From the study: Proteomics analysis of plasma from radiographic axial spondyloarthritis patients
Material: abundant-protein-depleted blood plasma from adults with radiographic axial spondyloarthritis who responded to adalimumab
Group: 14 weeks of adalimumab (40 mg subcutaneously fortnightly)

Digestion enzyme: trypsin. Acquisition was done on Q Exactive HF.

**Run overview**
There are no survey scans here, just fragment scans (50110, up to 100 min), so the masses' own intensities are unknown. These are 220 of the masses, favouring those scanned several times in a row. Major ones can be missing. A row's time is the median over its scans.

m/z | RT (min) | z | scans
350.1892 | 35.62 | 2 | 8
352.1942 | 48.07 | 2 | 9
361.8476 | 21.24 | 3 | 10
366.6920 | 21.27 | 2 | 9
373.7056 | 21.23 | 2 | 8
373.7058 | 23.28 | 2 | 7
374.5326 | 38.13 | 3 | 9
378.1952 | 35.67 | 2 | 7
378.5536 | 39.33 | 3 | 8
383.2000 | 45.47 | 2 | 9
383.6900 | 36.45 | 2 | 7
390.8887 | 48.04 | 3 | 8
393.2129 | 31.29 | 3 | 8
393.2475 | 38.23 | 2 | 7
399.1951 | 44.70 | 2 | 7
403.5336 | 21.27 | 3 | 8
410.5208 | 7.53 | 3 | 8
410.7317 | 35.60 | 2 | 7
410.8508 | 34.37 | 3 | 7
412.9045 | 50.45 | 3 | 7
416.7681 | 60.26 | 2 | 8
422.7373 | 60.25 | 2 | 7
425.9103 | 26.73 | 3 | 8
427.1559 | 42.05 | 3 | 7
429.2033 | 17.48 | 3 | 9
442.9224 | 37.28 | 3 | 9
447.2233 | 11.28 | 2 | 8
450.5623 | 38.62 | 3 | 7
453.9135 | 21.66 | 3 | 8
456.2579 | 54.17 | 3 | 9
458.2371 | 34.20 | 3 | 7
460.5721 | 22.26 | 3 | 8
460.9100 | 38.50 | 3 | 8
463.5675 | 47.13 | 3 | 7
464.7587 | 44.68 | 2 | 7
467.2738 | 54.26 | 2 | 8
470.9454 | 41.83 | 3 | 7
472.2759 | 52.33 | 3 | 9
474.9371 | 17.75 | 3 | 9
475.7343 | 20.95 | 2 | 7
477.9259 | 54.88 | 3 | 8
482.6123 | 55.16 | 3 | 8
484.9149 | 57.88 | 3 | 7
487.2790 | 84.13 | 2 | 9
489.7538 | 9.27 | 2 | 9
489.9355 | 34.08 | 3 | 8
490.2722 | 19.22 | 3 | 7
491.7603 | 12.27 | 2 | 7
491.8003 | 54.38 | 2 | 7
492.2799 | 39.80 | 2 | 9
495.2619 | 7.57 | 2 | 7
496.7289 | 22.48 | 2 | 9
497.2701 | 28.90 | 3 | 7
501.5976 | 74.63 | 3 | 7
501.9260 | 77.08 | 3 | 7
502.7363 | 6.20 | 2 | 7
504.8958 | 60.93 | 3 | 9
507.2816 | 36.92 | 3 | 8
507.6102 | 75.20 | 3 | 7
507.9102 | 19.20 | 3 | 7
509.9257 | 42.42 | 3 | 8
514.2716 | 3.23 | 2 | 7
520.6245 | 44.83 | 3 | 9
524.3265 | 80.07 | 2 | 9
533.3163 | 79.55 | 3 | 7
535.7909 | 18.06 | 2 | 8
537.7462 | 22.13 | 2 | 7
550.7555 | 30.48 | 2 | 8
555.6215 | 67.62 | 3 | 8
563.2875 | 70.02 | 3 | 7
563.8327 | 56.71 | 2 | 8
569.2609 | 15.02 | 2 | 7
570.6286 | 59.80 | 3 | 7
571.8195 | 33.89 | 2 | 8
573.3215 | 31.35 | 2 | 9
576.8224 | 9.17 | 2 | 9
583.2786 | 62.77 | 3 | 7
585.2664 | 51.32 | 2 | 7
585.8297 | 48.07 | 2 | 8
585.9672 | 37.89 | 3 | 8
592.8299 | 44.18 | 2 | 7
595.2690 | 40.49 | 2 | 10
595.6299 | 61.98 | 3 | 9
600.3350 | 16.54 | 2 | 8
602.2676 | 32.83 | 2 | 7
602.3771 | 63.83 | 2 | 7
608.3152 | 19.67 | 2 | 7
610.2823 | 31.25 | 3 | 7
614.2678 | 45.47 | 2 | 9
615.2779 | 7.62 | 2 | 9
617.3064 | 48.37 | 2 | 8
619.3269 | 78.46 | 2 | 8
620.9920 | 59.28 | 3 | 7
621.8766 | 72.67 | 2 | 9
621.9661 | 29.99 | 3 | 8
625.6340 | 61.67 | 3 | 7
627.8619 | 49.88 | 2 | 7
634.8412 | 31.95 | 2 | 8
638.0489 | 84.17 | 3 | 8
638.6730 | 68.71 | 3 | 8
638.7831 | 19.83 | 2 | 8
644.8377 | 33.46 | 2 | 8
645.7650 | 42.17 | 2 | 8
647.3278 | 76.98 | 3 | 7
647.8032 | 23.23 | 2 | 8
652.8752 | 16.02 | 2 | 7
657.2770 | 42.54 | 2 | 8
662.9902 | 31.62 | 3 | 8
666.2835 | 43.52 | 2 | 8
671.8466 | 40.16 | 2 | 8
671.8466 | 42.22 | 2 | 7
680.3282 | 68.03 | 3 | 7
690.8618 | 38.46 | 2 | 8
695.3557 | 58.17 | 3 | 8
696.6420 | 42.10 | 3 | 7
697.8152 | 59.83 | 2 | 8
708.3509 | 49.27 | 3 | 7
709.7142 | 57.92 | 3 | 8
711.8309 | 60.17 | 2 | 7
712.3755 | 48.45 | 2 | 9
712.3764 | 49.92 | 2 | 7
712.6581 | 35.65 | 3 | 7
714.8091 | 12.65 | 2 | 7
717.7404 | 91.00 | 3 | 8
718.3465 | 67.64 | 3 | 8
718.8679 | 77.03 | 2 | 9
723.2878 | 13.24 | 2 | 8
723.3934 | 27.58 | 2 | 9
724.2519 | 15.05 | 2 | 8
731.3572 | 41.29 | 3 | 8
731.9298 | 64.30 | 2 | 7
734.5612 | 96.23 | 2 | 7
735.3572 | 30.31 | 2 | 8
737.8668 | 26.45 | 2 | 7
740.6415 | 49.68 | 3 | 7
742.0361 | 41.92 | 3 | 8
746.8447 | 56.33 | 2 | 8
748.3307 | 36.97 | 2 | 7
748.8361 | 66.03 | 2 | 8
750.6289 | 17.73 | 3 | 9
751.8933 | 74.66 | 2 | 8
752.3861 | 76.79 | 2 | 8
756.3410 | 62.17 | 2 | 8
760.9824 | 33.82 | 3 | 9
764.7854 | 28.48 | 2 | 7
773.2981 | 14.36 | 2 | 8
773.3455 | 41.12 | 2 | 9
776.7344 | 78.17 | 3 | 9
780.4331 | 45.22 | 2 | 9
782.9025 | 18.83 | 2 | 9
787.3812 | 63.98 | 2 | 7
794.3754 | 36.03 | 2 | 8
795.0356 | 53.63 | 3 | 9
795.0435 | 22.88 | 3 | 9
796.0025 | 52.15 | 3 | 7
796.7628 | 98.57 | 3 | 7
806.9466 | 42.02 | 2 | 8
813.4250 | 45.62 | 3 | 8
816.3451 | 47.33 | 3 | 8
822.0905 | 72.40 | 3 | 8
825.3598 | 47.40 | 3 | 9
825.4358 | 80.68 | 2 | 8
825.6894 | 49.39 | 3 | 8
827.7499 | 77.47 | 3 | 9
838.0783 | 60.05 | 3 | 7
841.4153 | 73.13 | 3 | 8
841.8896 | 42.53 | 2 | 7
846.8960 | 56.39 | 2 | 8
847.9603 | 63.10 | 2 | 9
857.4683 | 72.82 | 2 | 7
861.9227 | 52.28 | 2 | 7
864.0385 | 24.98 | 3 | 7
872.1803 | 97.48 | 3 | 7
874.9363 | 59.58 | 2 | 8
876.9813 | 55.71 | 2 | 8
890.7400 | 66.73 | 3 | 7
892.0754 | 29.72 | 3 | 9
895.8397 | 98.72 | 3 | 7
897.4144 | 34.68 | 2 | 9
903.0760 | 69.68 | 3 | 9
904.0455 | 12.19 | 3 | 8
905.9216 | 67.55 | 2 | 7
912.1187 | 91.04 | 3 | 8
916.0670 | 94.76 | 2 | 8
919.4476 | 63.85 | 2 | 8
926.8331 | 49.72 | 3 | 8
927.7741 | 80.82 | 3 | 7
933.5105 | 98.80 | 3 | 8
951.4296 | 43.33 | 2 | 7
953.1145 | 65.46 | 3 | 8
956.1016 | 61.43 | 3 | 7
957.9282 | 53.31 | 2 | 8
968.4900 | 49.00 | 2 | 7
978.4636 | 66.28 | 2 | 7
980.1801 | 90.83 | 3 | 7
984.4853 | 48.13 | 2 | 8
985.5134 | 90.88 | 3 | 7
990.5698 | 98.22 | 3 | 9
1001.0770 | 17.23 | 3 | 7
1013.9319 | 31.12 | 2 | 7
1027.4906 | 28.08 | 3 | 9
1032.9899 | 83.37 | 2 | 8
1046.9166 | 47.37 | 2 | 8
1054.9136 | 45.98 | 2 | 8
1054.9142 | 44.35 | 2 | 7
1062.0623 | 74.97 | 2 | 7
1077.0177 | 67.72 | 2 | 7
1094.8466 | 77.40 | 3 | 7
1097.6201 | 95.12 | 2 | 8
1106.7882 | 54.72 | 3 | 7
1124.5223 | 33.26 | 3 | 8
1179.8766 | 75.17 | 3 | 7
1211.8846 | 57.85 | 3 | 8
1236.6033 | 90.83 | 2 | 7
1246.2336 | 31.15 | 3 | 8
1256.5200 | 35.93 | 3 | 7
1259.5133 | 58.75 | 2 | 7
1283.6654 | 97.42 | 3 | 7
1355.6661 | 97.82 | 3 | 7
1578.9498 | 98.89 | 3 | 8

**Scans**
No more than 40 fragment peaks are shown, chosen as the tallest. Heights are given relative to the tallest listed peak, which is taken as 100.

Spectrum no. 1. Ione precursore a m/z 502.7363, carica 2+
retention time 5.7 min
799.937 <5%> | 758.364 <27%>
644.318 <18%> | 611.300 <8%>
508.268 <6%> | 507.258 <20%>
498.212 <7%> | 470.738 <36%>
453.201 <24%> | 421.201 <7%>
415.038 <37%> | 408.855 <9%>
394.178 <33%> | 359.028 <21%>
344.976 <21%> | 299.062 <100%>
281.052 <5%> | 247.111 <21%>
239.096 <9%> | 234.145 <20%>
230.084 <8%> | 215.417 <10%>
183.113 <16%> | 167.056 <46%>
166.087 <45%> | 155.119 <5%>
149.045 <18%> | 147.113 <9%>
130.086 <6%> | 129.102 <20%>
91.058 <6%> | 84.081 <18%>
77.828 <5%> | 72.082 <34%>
Identified fragments: 147.11 y1 | 234.15 y2 | 394.18 y3 | 507.26 y4 | 644.32 y5 | 758.36 y6 | 453.20 y7(2+) | 247.11 b2 | 498.21 b4 | 611.30 b5 | 129.10 y1-H2O | 130.09 y1-NH3 | 421.20 y7-CH4SO(2+) | 183.11 b2-CH4SO | 470.74 precursor-CH4SO(2+) | 72.08 imm(V) | 84.08 imm(K-NH3)
Ranking: {"VM(ox)NHIC(cam)SK": 0.99}
Source protein: Afamin (AFM, P43652)

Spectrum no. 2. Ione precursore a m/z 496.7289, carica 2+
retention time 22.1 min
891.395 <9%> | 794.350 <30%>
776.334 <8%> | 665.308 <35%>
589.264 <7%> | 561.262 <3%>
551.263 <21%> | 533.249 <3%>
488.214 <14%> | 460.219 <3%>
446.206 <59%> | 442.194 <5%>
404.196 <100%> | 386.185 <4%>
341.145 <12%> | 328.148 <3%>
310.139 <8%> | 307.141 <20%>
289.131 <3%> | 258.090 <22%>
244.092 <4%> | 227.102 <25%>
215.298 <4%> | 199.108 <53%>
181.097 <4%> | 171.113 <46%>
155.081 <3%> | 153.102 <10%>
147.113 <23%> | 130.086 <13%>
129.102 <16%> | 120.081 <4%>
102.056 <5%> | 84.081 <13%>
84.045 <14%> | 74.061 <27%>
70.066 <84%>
Identified fragments: 147.11 y1 | 307.14 y2 | 404.20 y3 | 551.26 y4 | 665.31 y5 | 794.35 y6 | 891.40 y7 | 446.21 y7(2+) | 199.11 b2 | 328.15 b3 | 442.19 b4 | 589.26 b5 | 129.10 y1-H2O | 130.09 y1-NH3 | 289.13 y2-H2O | 386.19 y3-H2O | 776.33 y6-H2O | 181.10 b2-H2O | 310.14 b3-H2O | 74.06 a1 | 171.11 a2 | 488.21 precursor-NH3(2+) | 227.10 int PE | 244.09 int EN | 258.09 int PC(cam) | 341.15 int PEN | 70.07 imm(P) | 84.05 imm(E-H2O) | 84.08 imm(K-NH3) | 102.06 imm(E) | 120.08 imm(F)
Ranking: {"TPENFPC(cam)K": 0.99}
Source protein: Plasminogen (PLG, P00747)

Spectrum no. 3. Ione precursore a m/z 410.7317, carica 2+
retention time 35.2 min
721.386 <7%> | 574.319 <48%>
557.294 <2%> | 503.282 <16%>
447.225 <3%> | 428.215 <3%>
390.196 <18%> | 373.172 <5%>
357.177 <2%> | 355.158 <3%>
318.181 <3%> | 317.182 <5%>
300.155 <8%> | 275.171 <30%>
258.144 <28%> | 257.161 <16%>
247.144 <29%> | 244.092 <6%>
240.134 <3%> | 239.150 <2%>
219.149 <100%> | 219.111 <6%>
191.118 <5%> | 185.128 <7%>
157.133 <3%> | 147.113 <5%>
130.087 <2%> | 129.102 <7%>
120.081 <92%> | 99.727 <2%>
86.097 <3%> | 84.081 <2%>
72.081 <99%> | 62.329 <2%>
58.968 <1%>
Identified fragments: 147.11 y1 | 275.17 y2 | 390.20 y3 | 503.28 y4 | 574.32 y5 | 721.39 y6 | 247.14 b2 | 318.18 b3 | 129.10 y1-H2O | 130.09 y1-NH3 | 257.16 y2-H2O | 258.14 y2-NH3 | 373.17 y3-NH3 | 557.29 y5-NH3 | 219.15 a2 | 157.13 int AL-CO | 185.13 int AL | 191.12 int FA-CO | 219.11 int FA | 244.09 int DQ | 300.16 int ALD | 357.18 int LDQ | 428.22 int ALDQ | 447.23 int FALD | 72.08 imm(V) | 84.08 imm(K-NH3) | 86.10 imm(L/I) | 120.08 imm(F)
Ranking: {"VFALDQK": 0.99}
Source protein: Complement C4-A (C4A, P0C0L4) (or a close relative)

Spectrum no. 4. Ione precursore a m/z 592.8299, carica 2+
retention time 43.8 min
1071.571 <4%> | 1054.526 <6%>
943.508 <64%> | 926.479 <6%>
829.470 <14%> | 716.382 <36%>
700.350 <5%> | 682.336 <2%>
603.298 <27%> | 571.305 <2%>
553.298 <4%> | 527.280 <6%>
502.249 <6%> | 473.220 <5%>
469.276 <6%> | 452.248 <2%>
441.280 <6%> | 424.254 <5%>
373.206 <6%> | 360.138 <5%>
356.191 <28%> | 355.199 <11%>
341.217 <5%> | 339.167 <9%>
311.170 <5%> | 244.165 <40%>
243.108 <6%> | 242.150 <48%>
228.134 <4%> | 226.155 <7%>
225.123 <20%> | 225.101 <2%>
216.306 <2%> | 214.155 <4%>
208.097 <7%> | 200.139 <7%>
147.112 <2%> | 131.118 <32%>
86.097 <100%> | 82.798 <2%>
Identified fragments: 147.11 y1 | 244.17 y2 | 373.21 y3 | 502.25 y4 | 603.30 y5 | 716.38 y6 | 829.47 y7 | 943.51 y8 | 1071.57 y9 | 242.15 b2 | 356.19 b3 | 469.28 b4 | 226.16 y2-H2O | 355.20 y3-H2O | 926.48 y8-NH3 | 527.28 y9-H2O(2+) | 225.12 b2-NH3 | 339.17 b3-NH3 | 452.25 b4-NH3 | 214.16 a2 | 441.28 a4 | 200.14 int NI-CO | 228.13 int NI | 243.11 int QN | 341.22 int NIL | 360.14 int TEE | 473.22 int LTEE | 86.10 imm(L/I)
Ranking: {"IQNILTEEPK": 0.99}
Source protein: Serum paraoxonase/arylesterase 1 (PON1, P27169)

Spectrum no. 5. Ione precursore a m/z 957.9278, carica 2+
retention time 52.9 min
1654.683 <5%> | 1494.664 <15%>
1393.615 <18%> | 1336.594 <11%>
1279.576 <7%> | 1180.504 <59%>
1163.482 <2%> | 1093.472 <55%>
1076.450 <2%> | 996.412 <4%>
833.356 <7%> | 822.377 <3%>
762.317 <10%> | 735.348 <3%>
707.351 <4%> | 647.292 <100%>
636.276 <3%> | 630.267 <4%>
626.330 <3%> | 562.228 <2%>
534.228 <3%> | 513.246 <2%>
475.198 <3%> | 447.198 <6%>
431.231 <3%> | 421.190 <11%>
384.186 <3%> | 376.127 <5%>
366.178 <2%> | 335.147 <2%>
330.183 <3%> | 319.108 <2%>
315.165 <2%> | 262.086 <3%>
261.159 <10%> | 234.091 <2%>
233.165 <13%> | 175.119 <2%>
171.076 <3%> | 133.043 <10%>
Identified fragments: 175.12 y1 | 335.15 y2 | 647.29 y5 | 762.32 y6 | 833.36 y7 | 996.41 y8 | 1093.47 y9 | 1180.50 y10 | 1279.58 y11 | 1336.59 y12 | 1393.62 y13 | 1494.66 y14 | 1654.68 y15 | 261.16 b2 | 421.19 b3 | 636.28 b6 | 735.35 b7 | 822.38 b8 | 630.27 y5-NH3 | 1076.45 y9-NH3 | 1163.48 y10-NH3 | 233.17 a2 | 707.35 a7 | 234.09 int C(cam)T-CO | 262.09 int C(cam)T | 315.17 int TGGV | 319.11 int C(cam)TG | 376.13 int NTC(cam) | 133.04 imm(C(cam))
Ranking: {"FLC(cam)TGGVSPYADPNTC(cam)R": 0.99}
Source protein: Complement factor B (CFB, P00751)

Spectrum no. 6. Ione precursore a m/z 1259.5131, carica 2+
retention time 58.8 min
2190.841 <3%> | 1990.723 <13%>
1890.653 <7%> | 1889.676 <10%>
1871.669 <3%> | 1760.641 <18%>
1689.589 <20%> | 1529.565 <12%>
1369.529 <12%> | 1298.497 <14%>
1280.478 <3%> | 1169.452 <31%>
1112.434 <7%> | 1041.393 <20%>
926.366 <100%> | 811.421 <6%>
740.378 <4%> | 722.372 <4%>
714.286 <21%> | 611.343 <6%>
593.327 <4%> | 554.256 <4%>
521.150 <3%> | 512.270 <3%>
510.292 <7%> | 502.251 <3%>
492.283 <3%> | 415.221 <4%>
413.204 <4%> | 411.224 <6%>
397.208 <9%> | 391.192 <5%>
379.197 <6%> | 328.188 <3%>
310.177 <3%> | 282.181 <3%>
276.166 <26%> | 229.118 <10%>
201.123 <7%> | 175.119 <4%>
Identified fragments: 175.12 y1 | 276.17 y2 | 391.19 y3 | 554.26 y4 | 714.29 y5 | 926.37 y7 | 1041.39 y8 | 1112.43 y9 | 1169.45 y10 | 1298.50 y11 | 1369.53 y12 | 1529.57 y13 | 1689.59 y14 | 1760.64 y15 | 1889.68 y16 | 1990.72 y17 | 2190.84 y19 | 229.12 b2 | 328.19 b3 | 415.22 b4 | 1280.48 y11-H2O | 1871.67 y16-H2O | 310.18 b3-H2O | 397.21 b4-H2O | 510.29 b5-H2O | 611.34 b6-H2O | 740.38 b7-H2O | 811.42 b8-H2O | 201.12 a2 | 521.15 int EAC(cam)C(cam)
Ranking: {"EVVSLTEAC(cam)C(cam)AEGADPDC(cam)YDTR": 0.99}
Source protein: Vitamin D-binding protein (GC, P02774)

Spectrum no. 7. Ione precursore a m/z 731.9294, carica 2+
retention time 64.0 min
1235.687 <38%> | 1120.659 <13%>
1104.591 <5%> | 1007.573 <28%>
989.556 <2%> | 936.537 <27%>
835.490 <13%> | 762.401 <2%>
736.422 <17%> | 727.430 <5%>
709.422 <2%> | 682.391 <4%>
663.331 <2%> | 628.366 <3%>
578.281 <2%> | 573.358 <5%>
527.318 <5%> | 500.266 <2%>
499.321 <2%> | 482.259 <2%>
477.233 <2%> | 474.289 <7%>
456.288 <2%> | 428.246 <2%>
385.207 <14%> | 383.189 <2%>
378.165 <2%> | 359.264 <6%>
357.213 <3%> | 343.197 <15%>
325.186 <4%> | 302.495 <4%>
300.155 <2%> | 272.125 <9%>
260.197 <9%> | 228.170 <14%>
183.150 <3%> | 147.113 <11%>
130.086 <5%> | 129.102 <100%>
Identified fragments: 147.11 y1 | 260.20 y2 | 359.26 y3 | 474.29 y4 | 573.36 y5 | 736.42 y6 | 835.49 y7 | 936.54 y8 | 1007.57 y9 | 1120.66 y10 | 1235.69 y11 | 682.39 y12(2+) | 228.17 b2 | 343.20 b3 | 527.32 b5 | 628.37 b6 | 727.43 b7 | 989.56 b9 | 1104.59 b10 | 129.10 y1-H2O | 130.09 y1-NH3 | 325.19 b3-H2O | 709.42 b7-H2O | 499.32 a5 | 300.16 int DLA | 357.21 int KDL | 378.17 int YVD | 428.25 int KDLA | 477.23 int VYVD
Ranking: {"VKDLATVYVDVLK": 0.99}
Source protein: Apolipoprotein A-I (APOA1, P02647)

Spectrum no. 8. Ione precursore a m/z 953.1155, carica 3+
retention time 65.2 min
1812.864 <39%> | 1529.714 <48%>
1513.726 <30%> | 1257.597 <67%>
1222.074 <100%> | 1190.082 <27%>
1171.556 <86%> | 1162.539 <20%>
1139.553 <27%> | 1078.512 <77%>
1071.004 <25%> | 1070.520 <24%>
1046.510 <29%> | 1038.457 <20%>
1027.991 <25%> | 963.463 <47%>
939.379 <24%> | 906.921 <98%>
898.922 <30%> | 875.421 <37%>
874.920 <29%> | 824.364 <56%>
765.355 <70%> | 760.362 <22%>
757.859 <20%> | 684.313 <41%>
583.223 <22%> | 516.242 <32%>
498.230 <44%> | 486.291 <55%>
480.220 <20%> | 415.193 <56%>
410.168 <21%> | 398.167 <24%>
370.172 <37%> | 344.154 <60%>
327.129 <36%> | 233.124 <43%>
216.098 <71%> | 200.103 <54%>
Identified fragments: 583.22 y4 | 824.36 y7 | 939.38 y8 | 1038.46 y9 | 1529.71 y13 | 765.36 y13(2+) | 1812.86 y15 | 906.92 y15(2+) | 963.46 y16(2+) | 1027.99 y17(2+) | 1078.51 y18(2+) | 1171.56 y19(2+) | 1222.07 y20(2+) | 1257.60 y21(2+) | 216.10 b3 | 344.15 b4 | 415.19 b5 | 516.24 b6 | 760.36 y7-CH4SO | 874.92 y15-CH4SO(2+) | 1046.51 y18-CH4SO(2+) | 1139.55 y19-CH4SO(2+) | 1162.54 y19-H2O(2+) | 1190.08 y20-CH4SO(2+) | 327.13 b4-NH3 | 398.17 b5-NH3 | 498.23 b6-H2O | 684.31 b7-H2O | 200.10 int AQ | 875.42 y15-CH4SO(2+) 13C
Ranking: {"SGAQATWTELPWPHEKVDGALC(cam)M(ox)EK": 0.99}
Source protein: Hemopexin (HPX, P02790)

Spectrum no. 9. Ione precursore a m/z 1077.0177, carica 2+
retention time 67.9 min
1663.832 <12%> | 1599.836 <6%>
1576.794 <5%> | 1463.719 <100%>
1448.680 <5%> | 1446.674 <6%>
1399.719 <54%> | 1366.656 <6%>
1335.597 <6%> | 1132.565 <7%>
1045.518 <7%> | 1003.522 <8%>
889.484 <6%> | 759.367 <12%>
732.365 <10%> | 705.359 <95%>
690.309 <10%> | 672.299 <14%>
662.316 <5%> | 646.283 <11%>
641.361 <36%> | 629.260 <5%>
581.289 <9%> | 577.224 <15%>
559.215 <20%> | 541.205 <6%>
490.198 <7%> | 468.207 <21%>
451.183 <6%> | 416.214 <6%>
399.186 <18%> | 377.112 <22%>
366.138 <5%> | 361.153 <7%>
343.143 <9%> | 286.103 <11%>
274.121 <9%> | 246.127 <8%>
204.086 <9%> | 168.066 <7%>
Identified fragments: 705.36 y6 | 889.48 y8 | 1003.52 y9 | 1132.57 y10 | 1366.66 y12 | 1463.72 y13 | 732.37 y13(2+) | 1576.79 y14 | 1663.83 y15 | 377.11 b3 | 490.20 b4 | 577.22 b5 | 690.31 b6 | 1335.60 b12 | 1448.68 b13 | 641.36 y6-CH4SO | 1399.72 y13-CH4SO | 1446.67 y13-NH3 | 1599.84 y15-CH4SO | 559.22 b5-H2O | 672.30 b6-H2O | 662.32 a6 | 246.13 int C(cam)L-CO | 274.12 int C(cam)L | 343.14 int C(cam)LS-H2O | 361.15 int C(cam)LS | 646.28 int PSFENA
Ranking: {"TDC(cam)LSLPSFENAIPM(ox)GEKK": 0.99}
Source protein: Complement factor H (CFH, P08603)

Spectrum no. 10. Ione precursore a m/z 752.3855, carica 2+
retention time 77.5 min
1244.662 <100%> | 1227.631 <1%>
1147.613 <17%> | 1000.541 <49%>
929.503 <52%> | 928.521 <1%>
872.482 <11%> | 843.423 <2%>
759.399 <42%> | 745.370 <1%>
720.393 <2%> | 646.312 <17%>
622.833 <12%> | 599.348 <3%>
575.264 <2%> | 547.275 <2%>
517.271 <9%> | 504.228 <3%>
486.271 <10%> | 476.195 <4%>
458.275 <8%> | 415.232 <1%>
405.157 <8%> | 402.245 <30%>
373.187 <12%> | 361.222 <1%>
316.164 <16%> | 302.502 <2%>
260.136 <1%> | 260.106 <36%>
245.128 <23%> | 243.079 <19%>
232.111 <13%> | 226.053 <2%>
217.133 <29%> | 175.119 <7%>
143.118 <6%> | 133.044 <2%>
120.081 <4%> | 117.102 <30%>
Identified fragments: 175.12 y1 | 402.25 y4 | 517.27 y5 | 646.31 y6 | 759.40 y7 | 872.48 y8 | 929.50 y9 | 1000.54 y10 | 1147.61 y11 | 1244.66 y12 | 622.83 y12(2+) | 260.11 b2 | 504.23 b4 | 575.26 b5 | 745.37 b7 | 1227.63 y12-NH3 | 232.11 a2 | 217.13 int PF-CO | 245.13 int PF | 316.16 int PFA | 373.19 int PFAG | 405.16 int C(cam)PF | 476.20 int C(cam)PFA | 486.27 int PFAGI | 120.08 imm(F) | 133.04 imm(C(cam))
Ranking: {"VC(cam)PFAGILEN(deam)GAVR": 0.99}
Source protein: Beta-2-glycoprotein 1 (APOH, P02749)

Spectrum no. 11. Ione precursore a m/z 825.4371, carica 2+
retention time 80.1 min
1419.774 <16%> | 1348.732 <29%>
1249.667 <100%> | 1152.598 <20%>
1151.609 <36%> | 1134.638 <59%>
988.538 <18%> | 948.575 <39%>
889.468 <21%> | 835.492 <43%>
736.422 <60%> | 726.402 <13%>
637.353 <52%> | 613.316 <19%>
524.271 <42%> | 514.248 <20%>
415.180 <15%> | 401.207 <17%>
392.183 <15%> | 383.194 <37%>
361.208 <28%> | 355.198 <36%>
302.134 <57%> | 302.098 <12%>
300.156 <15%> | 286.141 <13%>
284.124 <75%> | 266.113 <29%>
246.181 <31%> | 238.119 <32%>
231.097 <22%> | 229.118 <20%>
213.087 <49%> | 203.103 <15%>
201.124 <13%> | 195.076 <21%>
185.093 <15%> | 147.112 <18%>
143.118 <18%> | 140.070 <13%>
Identified fragments: 147.11 y1 | 246.18 y2 | 361.21 y3 | 524.27 y4 | 637.35 y5 | 736.42 y6 | 835.49 y7 | 948.58 y8 | 1134.64 y10 | 1249.67 y11 | 1348.73 y12 | 1419.77 y13 | 231.10 b2 | 302.13 b3 | 401.21 b4 | 213.09 b2-H2O | 284.12 b3-H2O | 383.19 b4-H2O | 203.10 a2 | 286.14 int AVD | 302.10 int DGE | 392.18 int LYD | 415.18 int DGEL
Ranking: {"ETAVDGELVVLYDVK": 0.99}
Source protein: Inter-alpha-trypsin inhibitor heavy chain H2 (ITIH2, P19823)
Likely interfering peptide: DLATVYVDVLKDSGR (2+, m/z 825.94): 229.12 b2 | 300.16 b3 | 889.47 y8 | 988.54 y9 | 1151.61 y10

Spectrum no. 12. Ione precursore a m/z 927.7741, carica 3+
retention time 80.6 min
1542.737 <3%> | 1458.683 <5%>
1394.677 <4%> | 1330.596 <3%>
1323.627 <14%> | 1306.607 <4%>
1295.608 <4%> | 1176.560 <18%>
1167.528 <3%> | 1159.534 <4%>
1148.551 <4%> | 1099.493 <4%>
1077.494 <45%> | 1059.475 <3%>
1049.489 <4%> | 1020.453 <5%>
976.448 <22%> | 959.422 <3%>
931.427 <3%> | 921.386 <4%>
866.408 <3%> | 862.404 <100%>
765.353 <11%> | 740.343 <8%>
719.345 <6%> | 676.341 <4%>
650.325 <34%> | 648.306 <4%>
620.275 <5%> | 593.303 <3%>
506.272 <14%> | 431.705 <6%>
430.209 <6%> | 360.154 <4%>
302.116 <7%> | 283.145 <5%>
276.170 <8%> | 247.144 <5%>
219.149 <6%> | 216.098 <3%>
Identified fragments: 506.27 y4 | 650.33 y6 | 765.35 y7 | 862.40 y8 | 431.71 y8(2+) | 976.45 y9 | 1077.49 y10 | 1176.56 y11 | 1323.63 y12 | 593.30 b5 | 740.34 b6 | 1099.49 b9 | 1458.68 b12 | 959.42 y9-NH3 | 1059.48 y10-H2O | 1159.53 y11-NH3 | 1306.61 y12-NH3 | 676.34 b6-CH4SO | 1295.61 b11-CH4SO | 1394.68 b12-CH4SO | 283.15 a2 | 216.10 int TN | 219.15 int VF-CO | 247.14 int VF | 276.17 int FK | 302.12 int PGM(ox) | 360.15 int PFD | 430.21 int KPGM(ox) | 620.28 int PFDLM(ox) | 719.35 int PFDLM(ox)V
Ranking: {"YFKPGM(ox)PFDLM(ox)VFVTNPDGSPAYR": 0.90}
Source protein: Complement C3 (C3, P01024)

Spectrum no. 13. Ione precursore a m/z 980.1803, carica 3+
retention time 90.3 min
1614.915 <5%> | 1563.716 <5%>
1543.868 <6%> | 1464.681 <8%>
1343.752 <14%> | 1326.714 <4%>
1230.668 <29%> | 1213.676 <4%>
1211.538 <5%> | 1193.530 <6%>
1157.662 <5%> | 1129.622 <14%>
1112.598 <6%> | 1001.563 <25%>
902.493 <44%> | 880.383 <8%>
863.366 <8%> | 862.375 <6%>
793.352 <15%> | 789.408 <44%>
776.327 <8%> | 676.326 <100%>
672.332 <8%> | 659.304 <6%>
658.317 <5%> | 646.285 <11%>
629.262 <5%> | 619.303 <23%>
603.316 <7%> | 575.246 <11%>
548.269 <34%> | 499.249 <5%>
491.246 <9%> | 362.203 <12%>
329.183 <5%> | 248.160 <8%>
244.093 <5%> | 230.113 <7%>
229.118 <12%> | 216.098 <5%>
Identified fragments: 248.16 y2 | 362.20 y3 | 491.25 y4 | 548.27 y5 | 619.30 y6 | 676.33 y7 | 789.41 y8 | 902.49 y9 | 1001.56 y10 | 1129.62 y11 | 1230.67 y12 | 1343.75 y13 | 1543.87 y15 | 1614.92 y16 | 229.12 b2 | 575.25 b5 | 646.29 b6 | 793.35 b7 | 880.38 b8 | 1211.54 b11 | 658.32 y7-H2O | 659.30 y7-NH3 | 1112.60 y11-NH3 | 1326.71 y13-NH3 | 629.26 b6-NH3 | 776.33 b7-NH3 | 862.38 b8-H2O | 863.37 b8-NH3 | 1193.53 b11-H2O | 1464.68 b14-H2O | 216.10 int TN | 230.11 int TQ | 244.09 int EN | 329.18 int TQV | 603.32 int PFSIAS
Ranking: {"VETNMAFSPFSIASLLTQVLLGAGENTK": 0.99}
Source protein: Plasma protease C1 inhibitor (SERPING1, P05155)

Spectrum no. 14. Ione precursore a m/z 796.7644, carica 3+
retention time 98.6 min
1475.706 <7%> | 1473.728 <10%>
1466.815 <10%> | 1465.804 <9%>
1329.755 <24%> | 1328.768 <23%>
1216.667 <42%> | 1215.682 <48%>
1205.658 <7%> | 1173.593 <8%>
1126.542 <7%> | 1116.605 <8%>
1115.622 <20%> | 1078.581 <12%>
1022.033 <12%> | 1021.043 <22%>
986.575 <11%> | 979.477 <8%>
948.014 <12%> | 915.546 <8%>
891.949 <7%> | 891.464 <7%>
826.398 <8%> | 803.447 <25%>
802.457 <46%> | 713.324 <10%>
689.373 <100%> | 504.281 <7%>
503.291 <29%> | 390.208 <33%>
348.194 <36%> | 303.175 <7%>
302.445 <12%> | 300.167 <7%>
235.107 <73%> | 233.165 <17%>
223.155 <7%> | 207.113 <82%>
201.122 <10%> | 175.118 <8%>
Identified fragments: 175.12 y1 | 303.18 y2 | 390.21 y3 | 503.29 y4 | 689.37 y5 | 802.46 y6 | 915.55 y7 | 986.58 y8 | 1215.68 y10 | 1328.77 y11 | 1465.80 y12 | 1021.04 y17(2+) | 235.11 b2 | 348.19 b3 | 1173.59 b10 | 1473.73 b13 | 207.11 a2 | 201.12 int LS | 1466.82 y12 13C
Ranking: {"AYIFIDEAHITQALIWLSQR": 0.99}
Source protein: Alpha-2-macroglobulin (A2M, P01023)

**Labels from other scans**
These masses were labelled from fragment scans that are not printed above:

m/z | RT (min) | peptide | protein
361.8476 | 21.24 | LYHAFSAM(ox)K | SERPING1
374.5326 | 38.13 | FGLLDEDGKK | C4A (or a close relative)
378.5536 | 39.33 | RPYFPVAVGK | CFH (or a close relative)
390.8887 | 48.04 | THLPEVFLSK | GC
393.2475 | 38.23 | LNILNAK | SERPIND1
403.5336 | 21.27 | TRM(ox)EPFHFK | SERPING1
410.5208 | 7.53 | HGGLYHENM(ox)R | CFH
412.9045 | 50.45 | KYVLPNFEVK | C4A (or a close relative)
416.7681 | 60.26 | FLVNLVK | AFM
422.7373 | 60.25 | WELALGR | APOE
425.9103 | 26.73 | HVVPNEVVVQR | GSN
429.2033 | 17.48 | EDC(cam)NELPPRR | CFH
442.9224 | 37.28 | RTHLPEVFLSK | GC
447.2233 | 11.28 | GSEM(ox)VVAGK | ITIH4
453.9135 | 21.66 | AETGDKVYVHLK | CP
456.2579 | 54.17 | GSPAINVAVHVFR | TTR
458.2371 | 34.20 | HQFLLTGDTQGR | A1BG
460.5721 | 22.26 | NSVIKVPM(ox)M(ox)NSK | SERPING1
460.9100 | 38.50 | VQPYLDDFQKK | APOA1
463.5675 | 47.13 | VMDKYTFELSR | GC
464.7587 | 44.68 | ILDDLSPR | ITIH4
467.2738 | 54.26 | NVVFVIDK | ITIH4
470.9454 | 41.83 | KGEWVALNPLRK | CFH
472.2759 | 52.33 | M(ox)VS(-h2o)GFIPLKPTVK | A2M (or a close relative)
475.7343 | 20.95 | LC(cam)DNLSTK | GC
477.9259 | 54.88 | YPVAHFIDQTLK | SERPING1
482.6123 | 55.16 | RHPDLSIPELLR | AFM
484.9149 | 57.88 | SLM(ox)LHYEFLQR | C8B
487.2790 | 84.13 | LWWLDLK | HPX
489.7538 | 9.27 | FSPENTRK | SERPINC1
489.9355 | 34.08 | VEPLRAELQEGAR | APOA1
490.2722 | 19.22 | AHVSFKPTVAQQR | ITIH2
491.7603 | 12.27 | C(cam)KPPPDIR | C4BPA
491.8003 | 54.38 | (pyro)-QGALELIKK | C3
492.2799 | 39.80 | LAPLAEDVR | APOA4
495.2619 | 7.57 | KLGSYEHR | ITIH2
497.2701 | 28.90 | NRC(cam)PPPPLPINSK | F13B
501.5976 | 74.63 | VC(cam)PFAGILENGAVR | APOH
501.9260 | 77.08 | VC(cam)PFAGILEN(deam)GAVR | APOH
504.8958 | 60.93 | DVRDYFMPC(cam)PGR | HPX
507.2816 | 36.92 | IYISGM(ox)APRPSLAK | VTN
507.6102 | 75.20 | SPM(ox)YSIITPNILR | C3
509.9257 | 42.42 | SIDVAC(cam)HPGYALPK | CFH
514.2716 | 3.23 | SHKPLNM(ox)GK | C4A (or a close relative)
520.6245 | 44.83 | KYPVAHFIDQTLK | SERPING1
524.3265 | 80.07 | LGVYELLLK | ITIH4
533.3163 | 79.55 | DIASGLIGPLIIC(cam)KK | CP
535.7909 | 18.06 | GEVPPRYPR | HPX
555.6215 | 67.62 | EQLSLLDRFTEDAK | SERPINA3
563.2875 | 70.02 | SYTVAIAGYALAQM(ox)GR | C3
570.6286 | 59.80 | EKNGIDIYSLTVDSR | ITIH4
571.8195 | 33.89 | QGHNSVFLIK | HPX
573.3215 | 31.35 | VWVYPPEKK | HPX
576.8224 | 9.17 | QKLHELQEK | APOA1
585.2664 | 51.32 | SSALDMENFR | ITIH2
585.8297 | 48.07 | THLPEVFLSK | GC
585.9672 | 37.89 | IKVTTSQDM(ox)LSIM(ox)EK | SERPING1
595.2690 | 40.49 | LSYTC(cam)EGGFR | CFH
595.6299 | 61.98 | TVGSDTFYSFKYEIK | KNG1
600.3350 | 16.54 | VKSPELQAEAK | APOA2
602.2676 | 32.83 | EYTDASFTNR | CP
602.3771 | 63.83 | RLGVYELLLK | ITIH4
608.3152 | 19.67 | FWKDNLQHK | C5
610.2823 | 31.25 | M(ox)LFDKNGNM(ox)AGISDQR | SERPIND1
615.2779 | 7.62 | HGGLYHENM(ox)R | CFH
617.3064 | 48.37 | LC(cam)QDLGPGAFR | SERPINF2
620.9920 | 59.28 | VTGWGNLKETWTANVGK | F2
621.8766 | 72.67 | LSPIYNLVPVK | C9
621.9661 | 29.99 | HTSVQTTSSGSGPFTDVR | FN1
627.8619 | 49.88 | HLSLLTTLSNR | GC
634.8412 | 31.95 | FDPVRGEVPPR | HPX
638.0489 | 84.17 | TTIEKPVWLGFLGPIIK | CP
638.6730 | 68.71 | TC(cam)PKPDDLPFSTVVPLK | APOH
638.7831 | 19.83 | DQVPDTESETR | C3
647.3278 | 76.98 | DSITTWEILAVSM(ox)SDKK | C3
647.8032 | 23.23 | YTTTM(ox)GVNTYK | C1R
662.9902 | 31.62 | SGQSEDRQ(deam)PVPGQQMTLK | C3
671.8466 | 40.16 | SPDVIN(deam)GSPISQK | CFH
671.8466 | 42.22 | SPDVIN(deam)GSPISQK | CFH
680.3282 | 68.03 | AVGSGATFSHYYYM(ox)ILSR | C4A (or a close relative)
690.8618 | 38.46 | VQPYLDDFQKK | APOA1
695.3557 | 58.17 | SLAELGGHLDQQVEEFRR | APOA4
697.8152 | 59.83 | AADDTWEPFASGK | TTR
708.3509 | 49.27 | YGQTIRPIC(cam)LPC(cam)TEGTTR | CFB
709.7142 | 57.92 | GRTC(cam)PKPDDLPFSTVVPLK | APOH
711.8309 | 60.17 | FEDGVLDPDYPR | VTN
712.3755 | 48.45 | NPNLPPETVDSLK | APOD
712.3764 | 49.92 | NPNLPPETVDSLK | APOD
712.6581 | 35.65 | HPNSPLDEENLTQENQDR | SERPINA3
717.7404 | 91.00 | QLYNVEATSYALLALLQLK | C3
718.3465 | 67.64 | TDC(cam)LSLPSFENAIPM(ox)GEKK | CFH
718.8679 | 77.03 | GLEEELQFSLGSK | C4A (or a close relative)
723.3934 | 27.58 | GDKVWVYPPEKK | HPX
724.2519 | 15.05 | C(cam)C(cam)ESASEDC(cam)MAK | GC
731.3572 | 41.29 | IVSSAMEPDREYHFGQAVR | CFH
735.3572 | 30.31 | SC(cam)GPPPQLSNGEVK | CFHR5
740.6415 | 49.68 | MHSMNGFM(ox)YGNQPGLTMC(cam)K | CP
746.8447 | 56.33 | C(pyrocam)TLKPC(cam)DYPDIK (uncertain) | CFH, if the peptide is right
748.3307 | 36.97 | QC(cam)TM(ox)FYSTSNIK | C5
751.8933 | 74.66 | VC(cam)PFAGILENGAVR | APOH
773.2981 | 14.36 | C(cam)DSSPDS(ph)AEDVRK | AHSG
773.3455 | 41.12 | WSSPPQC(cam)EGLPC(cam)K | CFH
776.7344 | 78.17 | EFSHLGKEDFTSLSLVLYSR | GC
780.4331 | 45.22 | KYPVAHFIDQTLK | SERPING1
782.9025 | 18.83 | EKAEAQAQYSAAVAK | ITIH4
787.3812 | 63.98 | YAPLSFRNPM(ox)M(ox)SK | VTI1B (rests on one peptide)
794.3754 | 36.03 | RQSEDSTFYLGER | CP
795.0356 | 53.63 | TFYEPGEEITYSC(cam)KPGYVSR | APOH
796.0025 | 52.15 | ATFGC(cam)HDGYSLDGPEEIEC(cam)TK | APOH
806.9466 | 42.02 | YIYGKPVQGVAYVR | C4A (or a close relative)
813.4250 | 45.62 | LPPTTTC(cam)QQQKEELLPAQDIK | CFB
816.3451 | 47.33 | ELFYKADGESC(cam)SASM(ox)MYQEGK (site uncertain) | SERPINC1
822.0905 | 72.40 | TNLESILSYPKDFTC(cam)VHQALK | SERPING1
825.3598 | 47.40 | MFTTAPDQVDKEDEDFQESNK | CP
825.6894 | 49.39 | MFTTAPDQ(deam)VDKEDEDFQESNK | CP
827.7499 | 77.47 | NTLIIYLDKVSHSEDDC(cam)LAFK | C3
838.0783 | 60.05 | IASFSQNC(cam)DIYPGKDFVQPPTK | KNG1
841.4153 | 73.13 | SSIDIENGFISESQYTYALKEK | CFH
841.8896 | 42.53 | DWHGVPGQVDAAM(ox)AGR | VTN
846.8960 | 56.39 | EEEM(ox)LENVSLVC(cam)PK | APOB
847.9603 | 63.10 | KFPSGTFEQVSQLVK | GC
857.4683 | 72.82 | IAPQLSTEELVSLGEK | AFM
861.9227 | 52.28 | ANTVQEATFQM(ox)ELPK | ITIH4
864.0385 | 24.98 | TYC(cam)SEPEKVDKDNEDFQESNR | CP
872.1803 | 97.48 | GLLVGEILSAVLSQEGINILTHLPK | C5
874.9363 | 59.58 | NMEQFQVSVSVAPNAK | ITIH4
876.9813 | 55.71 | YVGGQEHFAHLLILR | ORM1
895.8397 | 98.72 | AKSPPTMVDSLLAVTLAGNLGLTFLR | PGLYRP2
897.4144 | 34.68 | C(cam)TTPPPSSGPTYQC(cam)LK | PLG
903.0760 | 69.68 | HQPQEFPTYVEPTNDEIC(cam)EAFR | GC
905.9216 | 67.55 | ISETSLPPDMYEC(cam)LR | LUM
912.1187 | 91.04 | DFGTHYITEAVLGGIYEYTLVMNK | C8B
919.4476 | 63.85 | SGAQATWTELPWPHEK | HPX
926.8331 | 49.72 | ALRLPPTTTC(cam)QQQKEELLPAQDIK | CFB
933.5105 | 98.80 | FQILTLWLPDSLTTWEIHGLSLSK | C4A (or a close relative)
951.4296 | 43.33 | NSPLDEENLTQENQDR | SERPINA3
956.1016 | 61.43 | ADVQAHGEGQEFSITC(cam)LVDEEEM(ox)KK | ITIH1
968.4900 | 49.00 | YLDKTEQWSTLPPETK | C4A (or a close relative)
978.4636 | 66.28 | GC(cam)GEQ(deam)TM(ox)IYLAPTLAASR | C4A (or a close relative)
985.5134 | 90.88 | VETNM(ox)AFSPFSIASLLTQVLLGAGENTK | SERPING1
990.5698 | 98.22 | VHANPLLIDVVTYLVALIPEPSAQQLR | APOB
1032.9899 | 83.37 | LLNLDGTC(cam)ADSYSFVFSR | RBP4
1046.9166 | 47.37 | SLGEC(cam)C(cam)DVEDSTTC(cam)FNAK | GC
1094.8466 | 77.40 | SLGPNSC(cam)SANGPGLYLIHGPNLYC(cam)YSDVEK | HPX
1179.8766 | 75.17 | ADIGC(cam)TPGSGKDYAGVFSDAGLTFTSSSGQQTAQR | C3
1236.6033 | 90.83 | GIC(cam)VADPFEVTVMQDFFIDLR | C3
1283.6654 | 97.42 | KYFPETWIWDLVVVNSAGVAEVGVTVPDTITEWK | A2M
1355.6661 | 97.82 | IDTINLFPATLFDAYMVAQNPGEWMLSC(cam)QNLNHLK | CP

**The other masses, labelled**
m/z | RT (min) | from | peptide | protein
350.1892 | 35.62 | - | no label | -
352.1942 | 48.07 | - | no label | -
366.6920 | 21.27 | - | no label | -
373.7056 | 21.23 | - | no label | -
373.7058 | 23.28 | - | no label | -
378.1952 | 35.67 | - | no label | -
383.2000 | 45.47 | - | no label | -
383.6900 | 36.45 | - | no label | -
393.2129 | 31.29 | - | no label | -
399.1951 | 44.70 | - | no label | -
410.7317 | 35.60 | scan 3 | VFALDQK | C4A (or a close relative)
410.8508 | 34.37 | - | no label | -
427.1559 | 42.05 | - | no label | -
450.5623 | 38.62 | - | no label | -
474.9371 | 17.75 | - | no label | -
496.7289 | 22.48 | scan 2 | TPENFPC(cam)K | PLG
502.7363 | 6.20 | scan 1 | VM(ox)NHIC(cam)SK | AFM
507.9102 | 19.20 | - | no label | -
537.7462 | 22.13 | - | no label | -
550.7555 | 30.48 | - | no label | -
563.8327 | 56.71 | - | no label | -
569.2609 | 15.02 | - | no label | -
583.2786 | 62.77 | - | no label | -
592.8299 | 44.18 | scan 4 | IQNILTEEPK | PON1
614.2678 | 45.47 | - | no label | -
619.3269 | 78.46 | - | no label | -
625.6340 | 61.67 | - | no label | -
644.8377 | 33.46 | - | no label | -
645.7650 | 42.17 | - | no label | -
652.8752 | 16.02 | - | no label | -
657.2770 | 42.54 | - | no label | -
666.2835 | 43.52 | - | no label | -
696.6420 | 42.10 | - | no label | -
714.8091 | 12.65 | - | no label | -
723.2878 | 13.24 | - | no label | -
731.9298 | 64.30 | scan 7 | VKDLATVYVDVLK | APOA1
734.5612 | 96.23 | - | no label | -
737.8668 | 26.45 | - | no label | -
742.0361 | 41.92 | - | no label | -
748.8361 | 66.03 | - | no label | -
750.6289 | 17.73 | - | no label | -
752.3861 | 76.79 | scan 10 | VC(cam)PFAGILEN(deam)GAVR | APOH
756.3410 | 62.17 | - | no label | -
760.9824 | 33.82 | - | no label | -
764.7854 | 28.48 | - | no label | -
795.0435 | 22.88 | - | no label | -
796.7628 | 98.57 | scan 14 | AYIFIDEAHITQALIWLSQR | A2M
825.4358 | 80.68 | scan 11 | ETAVDGELVVLYDVK | ITIH2
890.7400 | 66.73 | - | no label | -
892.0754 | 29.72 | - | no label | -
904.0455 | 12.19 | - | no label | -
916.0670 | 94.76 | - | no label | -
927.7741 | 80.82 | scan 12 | YFKPGM(ox)PFDLM(ox)VFVTNPDGSPAYR | C3
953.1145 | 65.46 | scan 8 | SGAQATWTELPWPHEKVDGALC(cam)M(ox)EK | HPX
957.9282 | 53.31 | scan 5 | FLC(cam)TGGVSPYADPNTC(cam)R | CFB
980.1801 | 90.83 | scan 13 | VETNMAFSPFSIASLLTQVLLGAGENTK | SERPING1
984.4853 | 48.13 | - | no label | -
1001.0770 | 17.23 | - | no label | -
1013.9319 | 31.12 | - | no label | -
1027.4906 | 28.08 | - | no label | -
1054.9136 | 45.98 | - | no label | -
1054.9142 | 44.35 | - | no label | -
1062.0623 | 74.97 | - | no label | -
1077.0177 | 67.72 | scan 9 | TDC(cam)LSLPSFENAIPM(ox)GEKK | CFH
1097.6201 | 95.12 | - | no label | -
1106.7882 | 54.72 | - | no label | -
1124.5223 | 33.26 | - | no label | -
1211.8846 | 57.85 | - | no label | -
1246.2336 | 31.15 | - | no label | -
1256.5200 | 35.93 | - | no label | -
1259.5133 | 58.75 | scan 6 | EVVSLTEAC(cam)C(cam)AEGADPDC(cam)YDTR | GC
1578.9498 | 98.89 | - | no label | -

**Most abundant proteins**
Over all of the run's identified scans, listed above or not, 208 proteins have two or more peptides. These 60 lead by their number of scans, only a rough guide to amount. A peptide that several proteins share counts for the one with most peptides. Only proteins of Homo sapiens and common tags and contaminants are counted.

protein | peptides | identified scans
Complement factor H (CFH, P08603) | 128 | 1112
Complement C3 (C3, P01024) | 232 | 1077
Hemopexin (HPX, P02790) | 82 | 1061
Complement C4-A (C4A, P0C0L4) | 127 | 857
Alpha-2-macroglobulin (A2M, P01023) | 177 | 771
Vitamin D-binding protein (GC, P02774) | 79 | 692
Apolipoprotein A-I (APOA1, P02647) | 58 | 654
Apolipoprotein B-100 (APOB, P04114) | 234 | 618
Ceruloplasmin (CP, P00450) | 97 | 594
Plasma protease C1 inhibitor (SERPING1, P05155) | 38 | 476
Plasminogen (PLG, P00747) | 87 | 469
Inter-alpha-trypsin inhibitor heavy chain H4 (ITIH4, Q14624) | 63 | 407
Alpha-1-antichymotrypsin (SERPINA3, P01011) | 38 | 369
Complement factor B (CFB, P00751) | 72 | 354
Inter-alpha-trypsin inhibitor heavy chain H2 (ITIH2, P19823) | 50 | 347
Antithrombin-III (SERPINC1, P01008) | 43 | 338
Inter-alpha-trypsin inhibitor heavy chain H1 (ITIH1, P19827) | 48 | 326
Beta-2-glycoprotein 1 (APOH, P02749) | 37 | 260
Complement C5 (C5, P01031) | 79 | 255
Fibronectin (FN1, P02751) | 96 | 251
Kininogen-1 (KNG1, P01042) | 42 | 245
Afamin (AFM, P43652) | 57 | 235
Prothrombin (F2, P00734) | 39 | 216
Vitronectin (VTN, P04004) | 25 | 174
Apolipoprotein A-IV (APOA4, P06727) | 48 | 160
Gelsolin (GSN, P06396) | 42 | 160
Heparin cofactor 2 (SERPIND1, P05546) | 34 | 153
Transthyretin (TTR, P02766) | 20 | 148
Alpha-1B-glycoprotein (A1BG, P04217) | 28 | 146
Complement C1r subcomponent (C1R, P00736) | 43 | 139
Complement component C9 (C9, P02748) | 35 | 135
Plasma kallikrein (KLKB1, P03952) | 41 | 134
Complement C1s subcomponent (C1S, P09871) | 38 | 133
Complement component C8 beta chain (C8B, P07358) | 34 | 121
C4b-binding protein alpha chain (C4BPA, P04003) | 30 | 116
Histidine-rich glycoprotein (HRG, P04196) | 27 | 116
Alpha-1-acid glycoprotein 1 (ORM1, P02763) | 16 | 116
Complement component C6 (C6, P13671) | 41 | 115
Clusterin (CLU, P10909) | 26 | 115
Thrombospondin-1 (THBS1, P07996) | 45 | 113
Retinol-binding protein 4 (RBP4, P02753) | 17 | 113
Complement factor I (CFI, P05156) | 38 | 109
Zinc-alpha-2-glycoprotein (AZGP1, P25311) | 27 | 108
Apolipoprotein E (APOE, P02649) | 25 | 106
Complement component C8 alpha chain (C8A, P07357) | 29 | 94
Coagulation factor XII (F12, P00748) | 22 | 94
Protein AMBP (AMBP, P02760) | 20 | 91
Alpha-2-antiplasmin (SERPINF2, P08697) | 20 | 89
Coagulation factor XIII B chain (F13B, P05160) | 31 | 85
Complement component C7 (C7, P10643) | 34 | 81
Inter-alpha-trypsin inhibitor heavy chain H3 (ITIH3, Q06033) | 26 | 80
Serotransferrin (TF, P02787) | 42 | 79
Keratin, type II cytoskeletal 1 (KRT1, P04264), a common contaminant | 33 | 78
Apolipoprotein A-II (APOA2, P02652) | 13 | 78
Trypsin (P00761, Sus scrofa), a common contaminant | 7 | 75
Angiotensinogen (AGT, P01019) | 19 | 71
Serum paraoxonase/arylesterase 1 (PON1, P27169) | 18 | 71
Alpha-2-HS-glycoprotein (AHSG, P02765) | 15 | 70
Complement C2 (C2, P06681) | 30 | 67
Haptoglobin (HP, P00738) | 20 | 65